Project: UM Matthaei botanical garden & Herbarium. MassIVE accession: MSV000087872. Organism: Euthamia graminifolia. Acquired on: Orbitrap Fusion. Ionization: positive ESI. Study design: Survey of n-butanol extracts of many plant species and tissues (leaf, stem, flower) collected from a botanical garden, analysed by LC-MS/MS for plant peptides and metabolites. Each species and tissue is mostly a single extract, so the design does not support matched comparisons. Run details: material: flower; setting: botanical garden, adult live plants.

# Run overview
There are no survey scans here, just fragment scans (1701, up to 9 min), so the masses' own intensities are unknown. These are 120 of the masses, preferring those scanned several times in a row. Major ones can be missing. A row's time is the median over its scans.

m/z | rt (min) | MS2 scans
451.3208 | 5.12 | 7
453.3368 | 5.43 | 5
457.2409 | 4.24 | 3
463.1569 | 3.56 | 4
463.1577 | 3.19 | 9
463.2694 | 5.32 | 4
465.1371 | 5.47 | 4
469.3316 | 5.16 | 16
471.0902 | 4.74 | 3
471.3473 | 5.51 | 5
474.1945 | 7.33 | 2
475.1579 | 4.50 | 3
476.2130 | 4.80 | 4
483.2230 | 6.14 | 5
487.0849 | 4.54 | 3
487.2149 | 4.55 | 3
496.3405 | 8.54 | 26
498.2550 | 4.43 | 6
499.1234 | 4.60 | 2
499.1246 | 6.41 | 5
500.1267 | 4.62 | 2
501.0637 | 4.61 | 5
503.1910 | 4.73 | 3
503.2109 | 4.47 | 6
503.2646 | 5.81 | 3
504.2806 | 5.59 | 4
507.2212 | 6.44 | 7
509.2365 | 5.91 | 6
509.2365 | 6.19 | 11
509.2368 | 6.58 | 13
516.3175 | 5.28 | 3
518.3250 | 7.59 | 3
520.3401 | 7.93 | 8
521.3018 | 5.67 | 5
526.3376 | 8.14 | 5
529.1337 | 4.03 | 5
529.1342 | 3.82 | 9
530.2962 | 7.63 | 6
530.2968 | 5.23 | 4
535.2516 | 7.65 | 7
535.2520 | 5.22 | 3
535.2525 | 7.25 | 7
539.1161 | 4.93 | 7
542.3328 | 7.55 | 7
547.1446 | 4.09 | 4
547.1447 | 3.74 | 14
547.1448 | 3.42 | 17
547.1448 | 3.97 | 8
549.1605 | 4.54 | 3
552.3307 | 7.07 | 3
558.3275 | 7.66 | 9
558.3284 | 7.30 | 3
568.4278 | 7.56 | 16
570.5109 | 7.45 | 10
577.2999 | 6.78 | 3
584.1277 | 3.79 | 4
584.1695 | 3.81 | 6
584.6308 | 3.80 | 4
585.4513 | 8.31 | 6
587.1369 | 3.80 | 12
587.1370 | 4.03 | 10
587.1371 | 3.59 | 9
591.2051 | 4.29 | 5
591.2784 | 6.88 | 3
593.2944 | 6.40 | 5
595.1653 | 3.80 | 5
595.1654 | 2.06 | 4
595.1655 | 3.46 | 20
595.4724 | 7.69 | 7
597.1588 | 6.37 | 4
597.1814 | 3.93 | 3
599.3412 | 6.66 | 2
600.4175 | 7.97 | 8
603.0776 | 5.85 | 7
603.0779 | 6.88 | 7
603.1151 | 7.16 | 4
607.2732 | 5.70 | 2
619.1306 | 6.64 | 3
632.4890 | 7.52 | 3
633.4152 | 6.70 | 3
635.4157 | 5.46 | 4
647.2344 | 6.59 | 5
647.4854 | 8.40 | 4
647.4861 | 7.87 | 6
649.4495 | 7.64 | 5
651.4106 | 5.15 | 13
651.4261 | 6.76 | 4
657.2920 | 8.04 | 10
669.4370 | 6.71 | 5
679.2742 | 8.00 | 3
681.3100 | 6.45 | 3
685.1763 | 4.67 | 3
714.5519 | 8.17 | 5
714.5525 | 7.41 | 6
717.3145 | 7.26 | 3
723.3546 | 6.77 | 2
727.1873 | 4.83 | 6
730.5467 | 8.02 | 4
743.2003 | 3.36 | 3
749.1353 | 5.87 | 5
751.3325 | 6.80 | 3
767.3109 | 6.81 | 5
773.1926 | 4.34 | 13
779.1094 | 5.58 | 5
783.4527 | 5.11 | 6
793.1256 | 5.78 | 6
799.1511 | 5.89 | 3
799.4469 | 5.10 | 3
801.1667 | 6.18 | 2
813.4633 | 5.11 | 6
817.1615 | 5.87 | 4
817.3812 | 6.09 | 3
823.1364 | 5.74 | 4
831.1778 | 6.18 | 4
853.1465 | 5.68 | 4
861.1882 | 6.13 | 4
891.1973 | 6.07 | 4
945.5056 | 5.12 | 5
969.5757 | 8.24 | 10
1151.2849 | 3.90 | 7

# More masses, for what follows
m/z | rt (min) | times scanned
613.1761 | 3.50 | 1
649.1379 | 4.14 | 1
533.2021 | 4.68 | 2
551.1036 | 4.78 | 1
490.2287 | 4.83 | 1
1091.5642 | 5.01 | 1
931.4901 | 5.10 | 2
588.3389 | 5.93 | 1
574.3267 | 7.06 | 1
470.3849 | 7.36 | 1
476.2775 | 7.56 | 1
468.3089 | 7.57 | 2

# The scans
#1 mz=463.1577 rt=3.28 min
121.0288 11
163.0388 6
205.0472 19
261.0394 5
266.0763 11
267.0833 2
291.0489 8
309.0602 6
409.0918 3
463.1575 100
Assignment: [M+Na]+ of C21H28O10; best candidate, uncertain: COc1cc(C(O)C(CO)Oc2c(OC)cc(C(O)C(O)CO)cc2OC)ccc1O.
Chance of each structure for C21H28O10 [M+Na]+:
- COc1cc(C(O)C(CO)Oc2c(OC)cc(C(O)C(O)CO)cc2OC)ccc1O: 0.53
- other: 0.47
Annotated peaks:
- 121.0288 C7H5O2+
- 163.0388 C9H7O3+
- 205.0472 C9H10NaO4+
- 261.0394 C13H9O6+
- 266.0763 C11H15NaO6+•
- 267.0833 C11H16NaO6+
- 291.0489 C12H12NaO7+
- 309.0602 C14H13O8+
- 463.1575 C21H28NaO10+ precursor

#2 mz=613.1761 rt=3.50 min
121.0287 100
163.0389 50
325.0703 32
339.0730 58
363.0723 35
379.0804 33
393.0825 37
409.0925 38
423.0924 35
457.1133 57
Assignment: [M+H]+ of C27H32O16; a weak lead is O=C(CC(=O)c1c(O)c(C2OC(CO)C(O)C(O)C2O)c(O)c(C2OC(CO)C(O)C(O)C2O)c1O)c1ccc(O)cc1 or something close to it.
Chance of each structure for C27H32O16 [M+H]+:
- O=C(CC(=O)c1c(O)c(C2OC(CO)C(O)C(O)C2O)c(O)c(C2OC(CO)C(O)C(O)C2O)c1O)c1ccc(O)cc1: 0.41
- O=C1CC(O)(c2ccc(O)cc2)Oc2c1c(O)c(C1OC(CO)C(O)C(O)C1O)c(O)c2C1OC(CO)C(O)C(O)C1O: 0.14
- other: 0.45
Annotated peaks:
- 121.0287 C7H5O2+
- 163.0389 C9H7O3+
- 325.0703 C18H13O6+
- 363.0723 C17H15O9+
- 393.0825 C18H17O10+
- 423.0924 C19H19O11+

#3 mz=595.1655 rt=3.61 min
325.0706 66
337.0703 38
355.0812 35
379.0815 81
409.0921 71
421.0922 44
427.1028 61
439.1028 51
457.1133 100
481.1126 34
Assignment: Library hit: Vicenin 2; C27H30O15; [M+H]+; O=c1cc(-c2ccc(O)cc2)oc2c(C3OC(CO)C(O)C(O)C3O)c(O)c(C3OC(CO)C(O)C(O)C3O)c(O)c12. (Phenylpropanoids and polyketides / Flavonoids).
Annotated peaks:
- 325.0706 C18H13O6+
- 337.0703 C19H13O6+
- 355.0812 C19H15O7+
- 427.1028 C22H19O9+
- 457.1133 C23H21O10+
- 481.1126 C25H21O10+

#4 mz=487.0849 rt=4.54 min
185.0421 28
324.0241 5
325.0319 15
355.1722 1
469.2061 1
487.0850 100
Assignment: [M+Na]+ of C21H20O12; a weak lead is Hyperoside, O=c1c(OC2OC(CO)C(O)C(O)C2O)c(-c2ccc(O)c(O)c2)oc2cc(O)cc(O)c12 or something close to it. Class: Flavonoids.
Annotated peaks:
- 185.0421 C6H10NaO5+
- 324.0241 C15H9NaO7+•
- 325.0319 C15H10NaO7+
- 487.0850 C21H20NaO12+ precursor

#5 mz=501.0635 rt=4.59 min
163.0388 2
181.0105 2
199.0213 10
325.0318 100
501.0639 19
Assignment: Likely Quercetin-3-O-glucuronide, O=C(O)C1OC(Oc2c(-c3ccc(O)c(O)c3)oc3cc(O)cc(O)c3c2=O)C(O)C(O)C1O or a close isomer (C21H18O13, [M+Na]+). Class: Flavonoids.
Annotated peaks:
- 199.0213 C6H8NaO6+
- 325.0318 C15H10NaO7+
- 501.0639 C21H18NaO13+ precursor

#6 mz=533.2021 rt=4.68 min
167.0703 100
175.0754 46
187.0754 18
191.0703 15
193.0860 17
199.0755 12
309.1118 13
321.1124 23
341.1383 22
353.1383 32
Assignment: [M+H-H2O]+ of C27H34O12; a weak lead is COc1cc(C2Oc3c(OC)cc(C=CCO)cc3C2COC2OC(CO)C(O)C(O)C2O)cc(OC)c1O or something close to it. Class: 2-arylbenzofuran flavonoids.
Annotated peaks:
- 167.0703 C9H11O3+
- 175.0754 C11H11O2+
- 187.0754 C12H11O2+
- 191.0703 C11H11O3+
- 193.0860 C11H13O3+
- 199.0755 C13H11O2+
- 309.1118 C19H17O4+
- 321.1124 C20H17O4+
- 341.1383 C20H21O5+
- 353.1383 C21H21O5+

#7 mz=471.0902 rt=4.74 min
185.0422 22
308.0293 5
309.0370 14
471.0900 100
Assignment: Likely Kaempferol-3-O-glucoside, O=c1c(OC2OC(CO)C(O)C(O)C2O)c(-c2ccc(O)cc2)oc2cc(O)cc(O)c12 or a close isomer (C21H20O11, [M+Na]+). Class: Flavonoids.
Annotated peaks:
- 185.0422 C6H10NaO5+
- 308.0293 C15H9NaO6+•
- 309.0370 C15H10NaO6+
- 471.0900 C21H20NaO11+ precursor

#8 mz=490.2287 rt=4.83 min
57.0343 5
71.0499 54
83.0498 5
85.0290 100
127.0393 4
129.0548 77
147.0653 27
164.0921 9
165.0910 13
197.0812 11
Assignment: [M+NH4]+ of C22H32O11; a weak lead is Eugenol rutinoside, C=CCc1ccc(OC2OC(COC3OC(C)C(O)C(O)C3O)C(O)C(O)C2O)c(OC)c1 or something close to it.
Chance of each structure for C22H32O11 [M+NH4]+:
- Eugenol rutinoside, C=CCc1ccc(OC2OC(COC3OC(C)C(O)C(O)C3O)C(O)C(O)C2O)c(OC)c1: 0.35
- other: 0.65
Annotated peaks:
- 57.0343 C3H5O+
- 71.0499 C4H7O+
- 83.0498 C5H7O+
- 85.0290 C4H5O2+
- 127.0393 C6H7O3+
- 129.0548 C6H9O3+
- 147.0653 C6H11O4+
- 164.0921 C6H14NO4+
- 165.0910 C10H13O2+
- 197.0812 C10H13O4+

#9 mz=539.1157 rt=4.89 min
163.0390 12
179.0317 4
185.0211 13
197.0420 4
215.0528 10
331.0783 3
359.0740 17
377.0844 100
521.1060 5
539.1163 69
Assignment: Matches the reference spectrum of Isochlorogenic acid A. Formula C25H24O12, ion [M+Na]+, structure O=C(C=Cc1ccc(O)c(O)c1)OC1CC(O)(C(=O)O)CC(OC(=O)C=Cc2ccc(O)c(O)c2)C1O. A positional isomer or stereoisomer could give the same spectrum. (Organic oxygen compounds / Organooxygen compounds).
Annotated peaks:
- 163.0390 C9H7O3+ caffeoyl acylium
- 179.0317 C7H8NaO4+
- 185.0211 C9H6NaO3+
- 197.0420 C7H10NaO5+
- 215.0528 C7H12NaO6+
- 331.0783 C15H16NaO7+
- 359.0740 C16H16NaO8+
- 377.0844 C16H18NaO9+
- 521.1060 C25H22NaO11+ (H2O lost)
- 539.1163 C25H24NaO12+ precursor

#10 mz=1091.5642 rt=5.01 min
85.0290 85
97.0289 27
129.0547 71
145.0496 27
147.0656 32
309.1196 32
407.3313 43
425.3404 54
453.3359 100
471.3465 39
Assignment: Level 3: C53H86O23 | [M+H]+ | CC1OC(OC2C(OC(=O)C34CCC(C)(C)CC3C3=CCC5C6(C)CC(O)C(OC7OC(CO)C(O)C(O)C7O)C(C)(CO)C6CCC5(C)C3(C)CC4)OC(CO)C(O)C2O)C(O)C(O)C1OC1OCC(O)C(O)C1O or isomer. (Lipids and lipid-like molecules / Prenol lipids).
Annotated peaks:
- 85.0290 C4H5O2+
- 97.0289 C5H5O2+
- 129.0547 C6H9O3+
- 145.0496 C6H9O4+
- 147.0656 C6H11O4+
- 309.1196 C12H21O9+
- 407.3313 C29H43O+
- 425.3404 C29H45O2+
- 453.3359 C30H45O3+
- 471.3465 C30H47O4+

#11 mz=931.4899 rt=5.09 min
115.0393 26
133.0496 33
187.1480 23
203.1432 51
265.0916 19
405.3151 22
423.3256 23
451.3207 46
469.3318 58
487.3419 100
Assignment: [M+H]+ of C46H74O19; a weak lead is CC1(C)CCC2(C(=O)OC3OCC(O)C(O)C3O)C(OC3OC(CO)C(O)C(O)C3OC3OCC(O)C(O)C3O)CC3(C)C(=CCC4C5(C)CC(O)C(O)C(C)(CO)C5CCC43C)C2C1 or something close to it.
Annotated peaks:
- 115.0393 C5H7O3+
- 133.0496 C5H9O4+
- 187.1480 C14H19+
- 203.1432 C14H19O+
- 265.0916 C10H17O8+
- 405.3151 C29H41O+
- 423.3256 C29H43O2+
- 451.3207 C30H43O3+
- 469.3318 C30H45O4+
- 487.3419 C30H47O5+

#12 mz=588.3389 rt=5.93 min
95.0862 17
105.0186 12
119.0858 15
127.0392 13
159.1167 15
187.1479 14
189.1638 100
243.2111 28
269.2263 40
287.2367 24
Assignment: Likely C=C1C(OC2OC(CO)C(O)C(O)C2O)CC2C(C)(C)C(O)CCC2(C)C1CCC(C)=CCOC(=O)CC(=O)O or a close isomer (C29H46O11, [M+NH4]+). Class: Prenol lipids.
Chance of each structure for C29H46O11 [M+NH4]+:
- C=C1C(OC2OC(CO)C(O)C(O)C2O)CC2C(C)(C)C(O)CCC2(C)C1CCC(C)=CCOC(=O)CC(=O)O: 0.13
- C=C1C(OC2OC(COC(=O)CC(=O)O)C(O)C(O)C2O)CC2C(C)(C)C(O)CCC2(C)C1CCC(C)=CCO: 0.04
- other: 0.83
Annotated peaks:
- 95.0862 C7H11+
- 105.0186 C3H5O4+
- 119.0858 C9H11+
- 127.0392 C6H7O3+
- 159.1167 C12H15+
- 187.1479 C14H19+
- 189.1638 C14H21+
- 243.2111 C18H27+
- 269.2263 C20H29+
- 287.2367 C20H31O+

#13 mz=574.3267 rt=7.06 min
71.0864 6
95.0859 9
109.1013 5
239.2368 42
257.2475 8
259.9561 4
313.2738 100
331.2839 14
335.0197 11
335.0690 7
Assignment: Tentatively the lipid SQMG 16:0 (C25H48O11S, [M+NH4]+).
Annotated peaks:
- 71.0864 C5H11+
- 95.0859 C7H11+
- 109.1013 C8H13+
- 239.2368 C16H31O+
- 257.2475 C16H33O2+
- 313.2738 C19H37O3+
- 331.2839 C19H39O4+

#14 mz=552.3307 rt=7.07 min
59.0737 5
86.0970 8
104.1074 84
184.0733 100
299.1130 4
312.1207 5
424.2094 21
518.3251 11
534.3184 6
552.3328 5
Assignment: Tentatively the lipid LPC 18:2;O2 (C26H50NO9P, [M+H]+).
Annotated peaks:
- 86.0970 C5H12N+
- 104.1074 C5H14NO+
- 184.0733 C5H15NO4P+
- 312.1207 C11H23NO7P+
- 424.2094 C18H35NO8P+
- 534.3184 C26H49NO8P+ (H2O lost)
- 552.3328 C26H51NO9P+ precursor

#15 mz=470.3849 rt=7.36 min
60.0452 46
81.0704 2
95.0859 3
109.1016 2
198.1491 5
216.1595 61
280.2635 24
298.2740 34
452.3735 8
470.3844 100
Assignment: Tentatively the lipid Cer 27:2;O4 (C27H51NO5, [M+H]+).
Annotated peaks:
- 60.0452 C2H6NO+
- 95.0859 C7H11+
- 198.1491 C11H20NO2+
- 216.1595 C11H22NO3+
- 280.2635 C18H34NO+
- 298.2740 C18H36NO2+
- 452.3735 C27H50NO4+ (H2O lost)
- 470.3844 C27H52NO5+ precursor

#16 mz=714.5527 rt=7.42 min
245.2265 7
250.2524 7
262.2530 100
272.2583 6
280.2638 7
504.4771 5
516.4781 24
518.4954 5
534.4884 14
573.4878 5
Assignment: Tentatively the lipid HexCer 34:2;O3 (C40H75NO9, [M+H]+).
Annotated peaks:
- 245.2265 C18H29+
- 250.2524 C17H32N+
- 262.2530 C18H32N+
- 272.2583 C16H34NO2+
- 280.2638 C18H34NO+
- 504.4771 C33H62NO2+
- 516.4781 C34H62NO2+
- 518.4954 C34H64NO2+
- 534.4884 C34H64NO3+
- 573.4878 C37H65O4+

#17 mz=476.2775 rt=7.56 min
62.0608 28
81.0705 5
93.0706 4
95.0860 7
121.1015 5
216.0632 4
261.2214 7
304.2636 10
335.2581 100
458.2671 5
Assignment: [M+H]+ of LPE 18:3, C23H42NO7P (rule-based lipid annotation).
Annotated peaks:
- 62.0608 C2H8NO+
- 81.0705 C6H9+
- 95.0860 C7H11+
- 121.1015 C9H13+
- 216.0632 C5H15NO6P+
- 261.2214 C18H29O+
- 304.2636 C20H34NO+
- 335.2581 C21H35O3+
- 458.2671 C23H41NO6P+ (H2O lost)

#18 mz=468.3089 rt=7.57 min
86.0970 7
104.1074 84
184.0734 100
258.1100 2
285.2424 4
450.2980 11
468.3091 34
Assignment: Lipid: LPC 14:0 (C22H46NO7P, [M+H]+). Branching and the place of the chain on the backbone are not determined.
Annotated peaks:
- 86.0970 C5H12N+
- 104.1074 C5H14NO+
- 184.0734 C5H15NO4P+
- 450.2980 C22H45NO6P+ (H2O lost)
- 468.3091 C22H47NO7P+ precursor

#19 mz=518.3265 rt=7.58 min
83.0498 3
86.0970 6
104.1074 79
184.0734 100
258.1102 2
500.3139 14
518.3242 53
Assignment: Lipid: LPC 18:3 (C26H48NO7P, [M+H]+). Double-bond position and branching are not determined.
Annotated peaks:
- 86.0970 C5H12N+
- 104.1074 C5H14NO+
- 184.0734 C5H15NO4P+
- 500.3139 C26H47NO6P+ (H2O lost)
- 518.3242 C26H49NO7P+ precursor

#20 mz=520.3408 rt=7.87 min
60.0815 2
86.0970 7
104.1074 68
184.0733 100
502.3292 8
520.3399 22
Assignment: Level 3: LPC 18:2 | C26H50NO7P | [M+H]+. The chain is known only by its carbons and double bonds.
Annotated peaks:
- 86.0970 C5H12N+
- 104.1074 C5H14NO+
- 184.0733 C5H15NO4P+
- 502.3292 C26H49NO6P+ (H2O lost)
- 520.3399 C26H51NO7P+ precursor

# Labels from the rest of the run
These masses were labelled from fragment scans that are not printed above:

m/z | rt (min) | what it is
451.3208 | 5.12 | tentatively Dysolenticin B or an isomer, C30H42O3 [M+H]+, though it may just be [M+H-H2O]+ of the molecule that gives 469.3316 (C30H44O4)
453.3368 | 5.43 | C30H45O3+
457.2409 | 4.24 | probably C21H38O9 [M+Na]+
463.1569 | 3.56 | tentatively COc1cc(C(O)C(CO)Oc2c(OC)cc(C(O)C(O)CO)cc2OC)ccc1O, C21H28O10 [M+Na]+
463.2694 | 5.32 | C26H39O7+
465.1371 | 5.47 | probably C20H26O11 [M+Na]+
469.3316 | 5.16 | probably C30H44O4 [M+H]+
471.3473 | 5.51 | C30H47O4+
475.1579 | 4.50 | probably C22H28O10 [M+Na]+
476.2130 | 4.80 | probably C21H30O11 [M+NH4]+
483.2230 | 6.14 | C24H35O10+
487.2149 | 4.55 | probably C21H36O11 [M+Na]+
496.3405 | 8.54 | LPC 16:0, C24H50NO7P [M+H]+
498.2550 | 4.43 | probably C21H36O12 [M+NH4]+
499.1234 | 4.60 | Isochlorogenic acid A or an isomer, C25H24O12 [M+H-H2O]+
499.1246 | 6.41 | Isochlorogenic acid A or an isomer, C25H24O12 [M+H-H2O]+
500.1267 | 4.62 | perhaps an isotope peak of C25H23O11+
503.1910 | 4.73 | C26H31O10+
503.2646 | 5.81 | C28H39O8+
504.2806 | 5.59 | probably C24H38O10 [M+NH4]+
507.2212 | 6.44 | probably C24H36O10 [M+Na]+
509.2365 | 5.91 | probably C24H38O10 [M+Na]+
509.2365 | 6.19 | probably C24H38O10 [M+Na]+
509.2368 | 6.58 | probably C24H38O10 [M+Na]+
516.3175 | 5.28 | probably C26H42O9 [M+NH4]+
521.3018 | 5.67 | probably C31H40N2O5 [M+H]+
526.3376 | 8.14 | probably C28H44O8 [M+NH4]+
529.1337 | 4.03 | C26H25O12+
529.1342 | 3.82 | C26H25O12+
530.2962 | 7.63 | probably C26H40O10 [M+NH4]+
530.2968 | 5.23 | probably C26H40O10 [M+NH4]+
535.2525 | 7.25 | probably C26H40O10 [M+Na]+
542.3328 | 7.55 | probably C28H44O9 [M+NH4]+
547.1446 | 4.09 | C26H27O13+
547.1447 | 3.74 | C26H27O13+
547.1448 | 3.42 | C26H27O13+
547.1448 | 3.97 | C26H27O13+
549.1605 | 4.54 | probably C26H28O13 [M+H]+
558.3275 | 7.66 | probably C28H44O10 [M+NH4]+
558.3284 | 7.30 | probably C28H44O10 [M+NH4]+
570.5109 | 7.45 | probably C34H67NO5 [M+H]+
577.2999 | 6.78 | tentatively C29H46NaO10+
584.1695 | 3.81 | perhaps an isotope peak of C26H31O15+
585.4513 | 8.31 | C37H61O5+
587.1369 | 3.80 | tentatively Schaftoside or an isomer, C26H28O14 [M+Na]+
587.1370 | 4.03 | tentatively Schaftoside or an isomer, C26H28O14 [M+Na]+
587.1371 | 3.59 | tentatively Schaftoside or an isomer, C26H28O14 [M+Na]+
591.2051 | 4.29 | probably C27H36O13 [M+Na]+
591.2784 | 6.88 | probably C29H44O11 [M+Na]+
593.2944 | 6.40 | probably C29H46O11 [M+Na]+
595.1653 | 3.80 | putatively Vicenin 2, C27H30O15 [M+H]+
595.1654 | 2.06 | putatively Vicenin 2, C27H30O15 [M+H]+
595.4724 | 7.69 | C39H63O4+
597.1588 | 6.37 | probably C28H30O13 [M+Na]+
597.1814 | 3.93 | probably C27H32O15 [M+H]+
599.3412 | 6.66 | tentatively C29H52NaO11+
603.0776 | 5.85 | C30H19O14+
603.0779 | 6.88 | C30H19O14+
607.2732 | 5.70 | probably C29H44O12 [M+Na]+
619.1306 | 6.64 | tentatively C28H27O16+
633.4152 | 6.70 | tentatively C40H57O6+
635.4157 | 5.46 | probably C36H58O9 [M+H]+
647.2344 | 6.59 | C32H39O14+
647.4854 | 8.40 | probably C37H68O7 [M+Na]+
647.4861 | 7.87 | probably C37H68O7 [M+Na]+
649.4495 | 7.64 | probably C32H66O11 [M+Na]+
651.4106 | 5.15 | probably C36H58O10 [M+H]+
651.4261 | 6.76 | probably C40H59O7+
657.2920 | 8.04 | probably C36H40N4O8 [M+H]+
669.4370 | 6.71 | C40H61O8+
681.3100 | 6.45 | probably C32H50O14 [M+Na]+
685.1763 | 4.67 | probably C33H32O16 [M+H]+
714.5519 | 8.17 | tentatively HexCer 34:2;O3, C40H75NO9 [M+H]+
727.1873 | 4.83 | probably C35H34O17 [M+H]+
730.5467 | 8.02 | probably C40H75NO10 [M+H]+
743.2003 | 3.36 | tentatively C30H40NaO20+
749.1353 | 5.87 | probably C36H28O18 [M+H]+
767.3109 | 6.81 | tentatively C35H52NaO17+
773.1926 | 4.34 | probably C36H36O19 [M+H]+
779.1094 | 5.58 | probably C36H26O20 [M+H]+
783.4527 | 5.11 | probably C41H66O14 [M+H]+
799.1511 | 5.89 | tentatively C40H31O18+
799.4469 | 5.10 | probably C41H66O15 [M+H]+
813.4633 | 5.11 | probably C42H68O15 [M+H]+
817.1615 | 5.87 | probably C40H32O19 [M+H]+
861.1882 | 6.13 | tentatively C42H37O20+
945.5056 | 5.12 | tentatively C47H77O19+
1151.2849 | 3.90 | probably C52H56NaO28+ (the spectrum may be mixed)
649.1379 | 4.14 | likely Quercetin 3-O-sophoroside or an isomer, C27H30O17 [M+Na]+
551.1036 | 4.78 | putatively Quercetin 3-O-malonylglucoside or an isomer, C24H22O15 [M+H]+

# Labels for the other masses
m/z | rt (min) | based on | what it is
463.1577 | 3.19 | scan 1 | tentatively COc1cc(C(O)C(CO)Oc2c(OC)cc(C(O)C(O)CO)cc2OC)ccc1O, C21H28O10 [M+Na]+
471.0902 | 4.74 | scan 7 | likely Kaempferol-3-O-glucoside or an isomer, C21H20O11 [M+Na]+
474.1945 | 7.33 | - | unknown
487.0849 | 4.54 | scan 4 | tentatively Hyperoside or an isomer, C21H20O12 [M+Na]+
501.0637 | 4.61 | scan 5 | likely Quercetin-3-O-glucuronide or an isomer, C21H18O13 [M+Na]+
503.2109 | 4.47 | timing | probably [M+Na]+ of the molecule that gives 498.2550 (C21H36O12)
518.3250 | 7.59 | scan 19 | LPC 18:3, C26H48NO7P [M+H]+
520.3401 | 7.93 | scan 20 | LPC 18:2, C26H50NO7P [M+H]+
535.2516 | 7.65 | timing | probably [M+Na]+ of the molecule that gives 530.2962 (C26H40O10)
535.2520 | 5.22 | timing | probably [M+Na]+ of the molecule that gives 530.2968 (C26H40O10)
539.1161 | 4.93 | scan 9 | putatively Isochlorogenic acid A, C25H24O12 [M+Na]+
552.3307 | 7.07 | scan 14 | tentatively LPC 18:2;O2, C26H50NO9P [M+H]+
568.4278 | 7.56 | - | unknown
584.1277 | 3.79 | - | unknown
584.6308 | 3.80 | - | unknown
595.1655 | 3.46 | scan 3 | putatively Vicenin 2, C27H30O15 [M+H]+
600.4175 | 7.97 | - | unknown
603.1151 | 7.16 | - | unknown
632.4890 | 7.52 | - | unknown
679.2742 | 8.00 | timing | probably [M+Na]+ of the molecule that gives 657.2920 (C36H40N4O8)
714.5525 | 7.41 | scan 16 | tentatively HexCer 34:2;O3, C40H75NO9 [M+H]+
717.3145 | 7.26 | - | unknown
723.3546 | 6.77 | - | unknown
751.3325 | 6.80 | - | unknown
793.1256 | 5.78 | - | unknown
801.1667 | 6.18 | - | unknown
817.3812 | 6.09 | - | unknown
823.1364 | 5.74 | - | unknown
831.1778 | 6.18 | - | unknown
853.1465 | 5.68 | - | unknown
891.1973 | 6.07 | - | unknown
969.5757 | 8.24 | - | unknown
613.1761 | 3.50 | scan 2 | tentatively O=C(CC(=O)c1c(O)c(C2OC(CO)C(O)C(O)C2O)c(O)c(C2OC(CO)C(O)C(O)C2O)c1O)c1ccc(O)cc1 or an isomer, C27H32O16 [M+H]+
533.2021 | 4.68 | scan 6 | tentatively COc1cc(C2Oc3c(OC)cc(C=CCO)cc3C2COC2OC(CO)C(O)C(O)C2O)cc(OC)c1O or an isomer, C27H34O12 [M+H-H2O]+
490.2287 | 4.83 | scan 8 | tentatively Eugenol rutinoside or an isomer, C22H32O11 [M+NH4]+
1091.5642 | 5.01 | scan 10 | tentatively CC1OC(OC2C(OC(=O)C34CCC(C)(C)CC3C3=CCC5C6(C)CC(O)C(OC7OC(CO)C(O)C(O)C7O)C(C)(CO)C6CCC5(C)C3(C)CC4)OC(CO)C(O)C2O)C(O)C(O)C1OC1OCC(O)C(O)C1O or an isomer, C53H86O23 [M+H]+
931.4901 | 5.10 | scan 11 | tentatively CC1(C)CCC2(C(=O)OC3OCC(O)C(O)C3O)C(OC3OC(CO)C(O)C(O)C3OC3OCC(O)C(O)C3O)CC3(C)C(=CCC4C5(C)CC(O)C(O)C(C)(CO)C5CCC43C)C2C1 or an isomer, C46H74O19 [M+H]+
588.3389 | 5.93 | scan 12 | likely C=C1C(OC2OC(CO)C(O)C(O)C2O)CC2C(C)(C)C(O)CCC2(C)C1CCC(C)=CCOC(=O)CC(=O)O or an isomer, C29H46O11 [M+NH4]+
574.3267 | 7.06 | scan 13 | tentatively SQMG 16:0, C25H48O11S [M+NH4]+
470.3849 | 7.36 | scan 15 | tentatively Cer 27:2;O4, C27H51NO5 [M+H]+
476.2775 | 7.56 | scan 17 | LPE 18:3, C23H42NO7P [M+H]+
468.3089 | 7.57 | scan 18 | LPC 14:0, C22H46NO7P [M+H]+

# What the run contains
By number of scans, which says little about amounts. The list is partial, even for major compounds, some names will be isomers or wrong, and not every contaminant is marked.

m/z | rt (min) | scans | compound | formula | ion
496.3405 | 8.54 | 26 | LPC 16:0 | C24H50NO7P | [M+H]+
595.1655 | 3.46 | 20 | putatively Vicenin 2 | C27H30O15 | [M+H]+
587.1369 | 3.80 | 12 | tentatively Schaftoside or an isomer | C26H28O14 | [M+Na]+
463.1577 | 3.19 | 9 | tentatively COc1cc(C(O)C(CO)Oc2c(OC)cc(C(O)C(O)CO)cc2OC)ccc1O | C21H28O10 | [M+Na]+
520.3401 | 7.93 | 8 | LPC 18:2 | C26H50NO7P | [M+H]+
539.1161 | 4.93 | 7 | putatively Isochlorogenic acid A | C25H24O12 | [M+Na]+
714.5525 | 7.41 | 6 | tentatively HexCer 34:2;O3 | C40H75NO9 | [M+H]+
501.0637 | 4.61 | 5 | likely Quercetin-3-O-glucuronide or an isomer | C21H18O13 | [M+Na]+
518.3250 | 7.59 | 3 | LPC 18:3 | C26H48NO7P | [M+H]+
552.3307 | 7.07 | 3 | tentatively LPC 18:2;O2 | C26H50NO9P | [M+H]+
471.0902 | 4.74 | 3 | likely Kaempferol-3-O-glucoside or an isomer | C21H20O11 | [M+Na]+
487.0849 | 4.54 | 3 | tentatively Hyperoside or an isomer | C21H20O12 | [M+Na]+
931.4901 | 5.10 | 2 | tentatively CC1(C)CCC2(C(=O)OC3OCC(O)C(O)C3O)C(OC3OC(CO)C(O)C(O)C3OC3OCC(O)C(O)C3O)CC3(C)C(=CCC4C5(C)CC(O)C(O)C(C)(CO)C5CCC43C)C2C1 or an isomer | C46H74O19 | [M+H]+
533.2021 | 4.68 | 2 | tentatively COc1cc(C2Oc3c(OC)cc(C=CCO)cc3C2COC2OC(CO)C(O)C(O)C2O)cc(OC)c1O or an isomer | C27H34O12 | [M+H-H2O]+
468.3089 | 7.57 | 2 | LPC 14:0 | C22H46NO7P | [M+H]+
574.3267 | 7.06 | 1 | tentatively SQMG 16:0 | C25H48O11S | [M+NH4]+
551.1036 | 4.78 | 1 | putatively Quercetin 3-O-malonylglucoside or an isomer | C24H22O15 | [M+H]+
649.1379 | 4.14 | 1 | likely Quercetin 3-O-sophoroside or an isomer | C27H30O17 | [M+Na]+
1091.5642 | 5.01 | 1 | tentatively CC1OC(OC2C(OC(=O)C34CCC(C)(C)CC3C3=CCC5C6(C)CC(O)C(OC7OC(CO)C(O)C(O)C7O)C(C)(CO)C6CCC5(C)C3(C)CC4)OC(CO)C(O)C2O)C(O)C(O)C1OC1OCC(O)C(O)C1O or an isomer | C53H86O23 | [M+H]+
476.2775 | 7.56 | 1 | LPE 18:3 | C23H42NO7P | [M+H]+
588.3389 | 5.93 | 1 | likely C=C1C(OC2OC(CO)C(O)C(O)C2O)CC2C(C)(C)C(O)CCC2(C)C1CCC(C)=CCOC(=O)CC(=O)O or an isomer | C29H46O11 | [M+NH4]+
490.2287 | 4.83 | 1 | tentatively Eugenol rutinoside or an isomer | C22H32O11 | [M+NH4]+
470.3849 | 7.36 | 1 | tentatively Cer 27:2;O4 | C27H51NO5 | [M+H]+
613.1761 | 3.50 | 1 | tentatively O=C(CC(=O)c1c(O)c(C2OC(CO)C(O)C(O)C2O)c(O)c(C2OC(CO)C(O)C(O)C2O)c1O)c1ccc(O)cc1 or an isomer | C27H32O16 | [M+H]+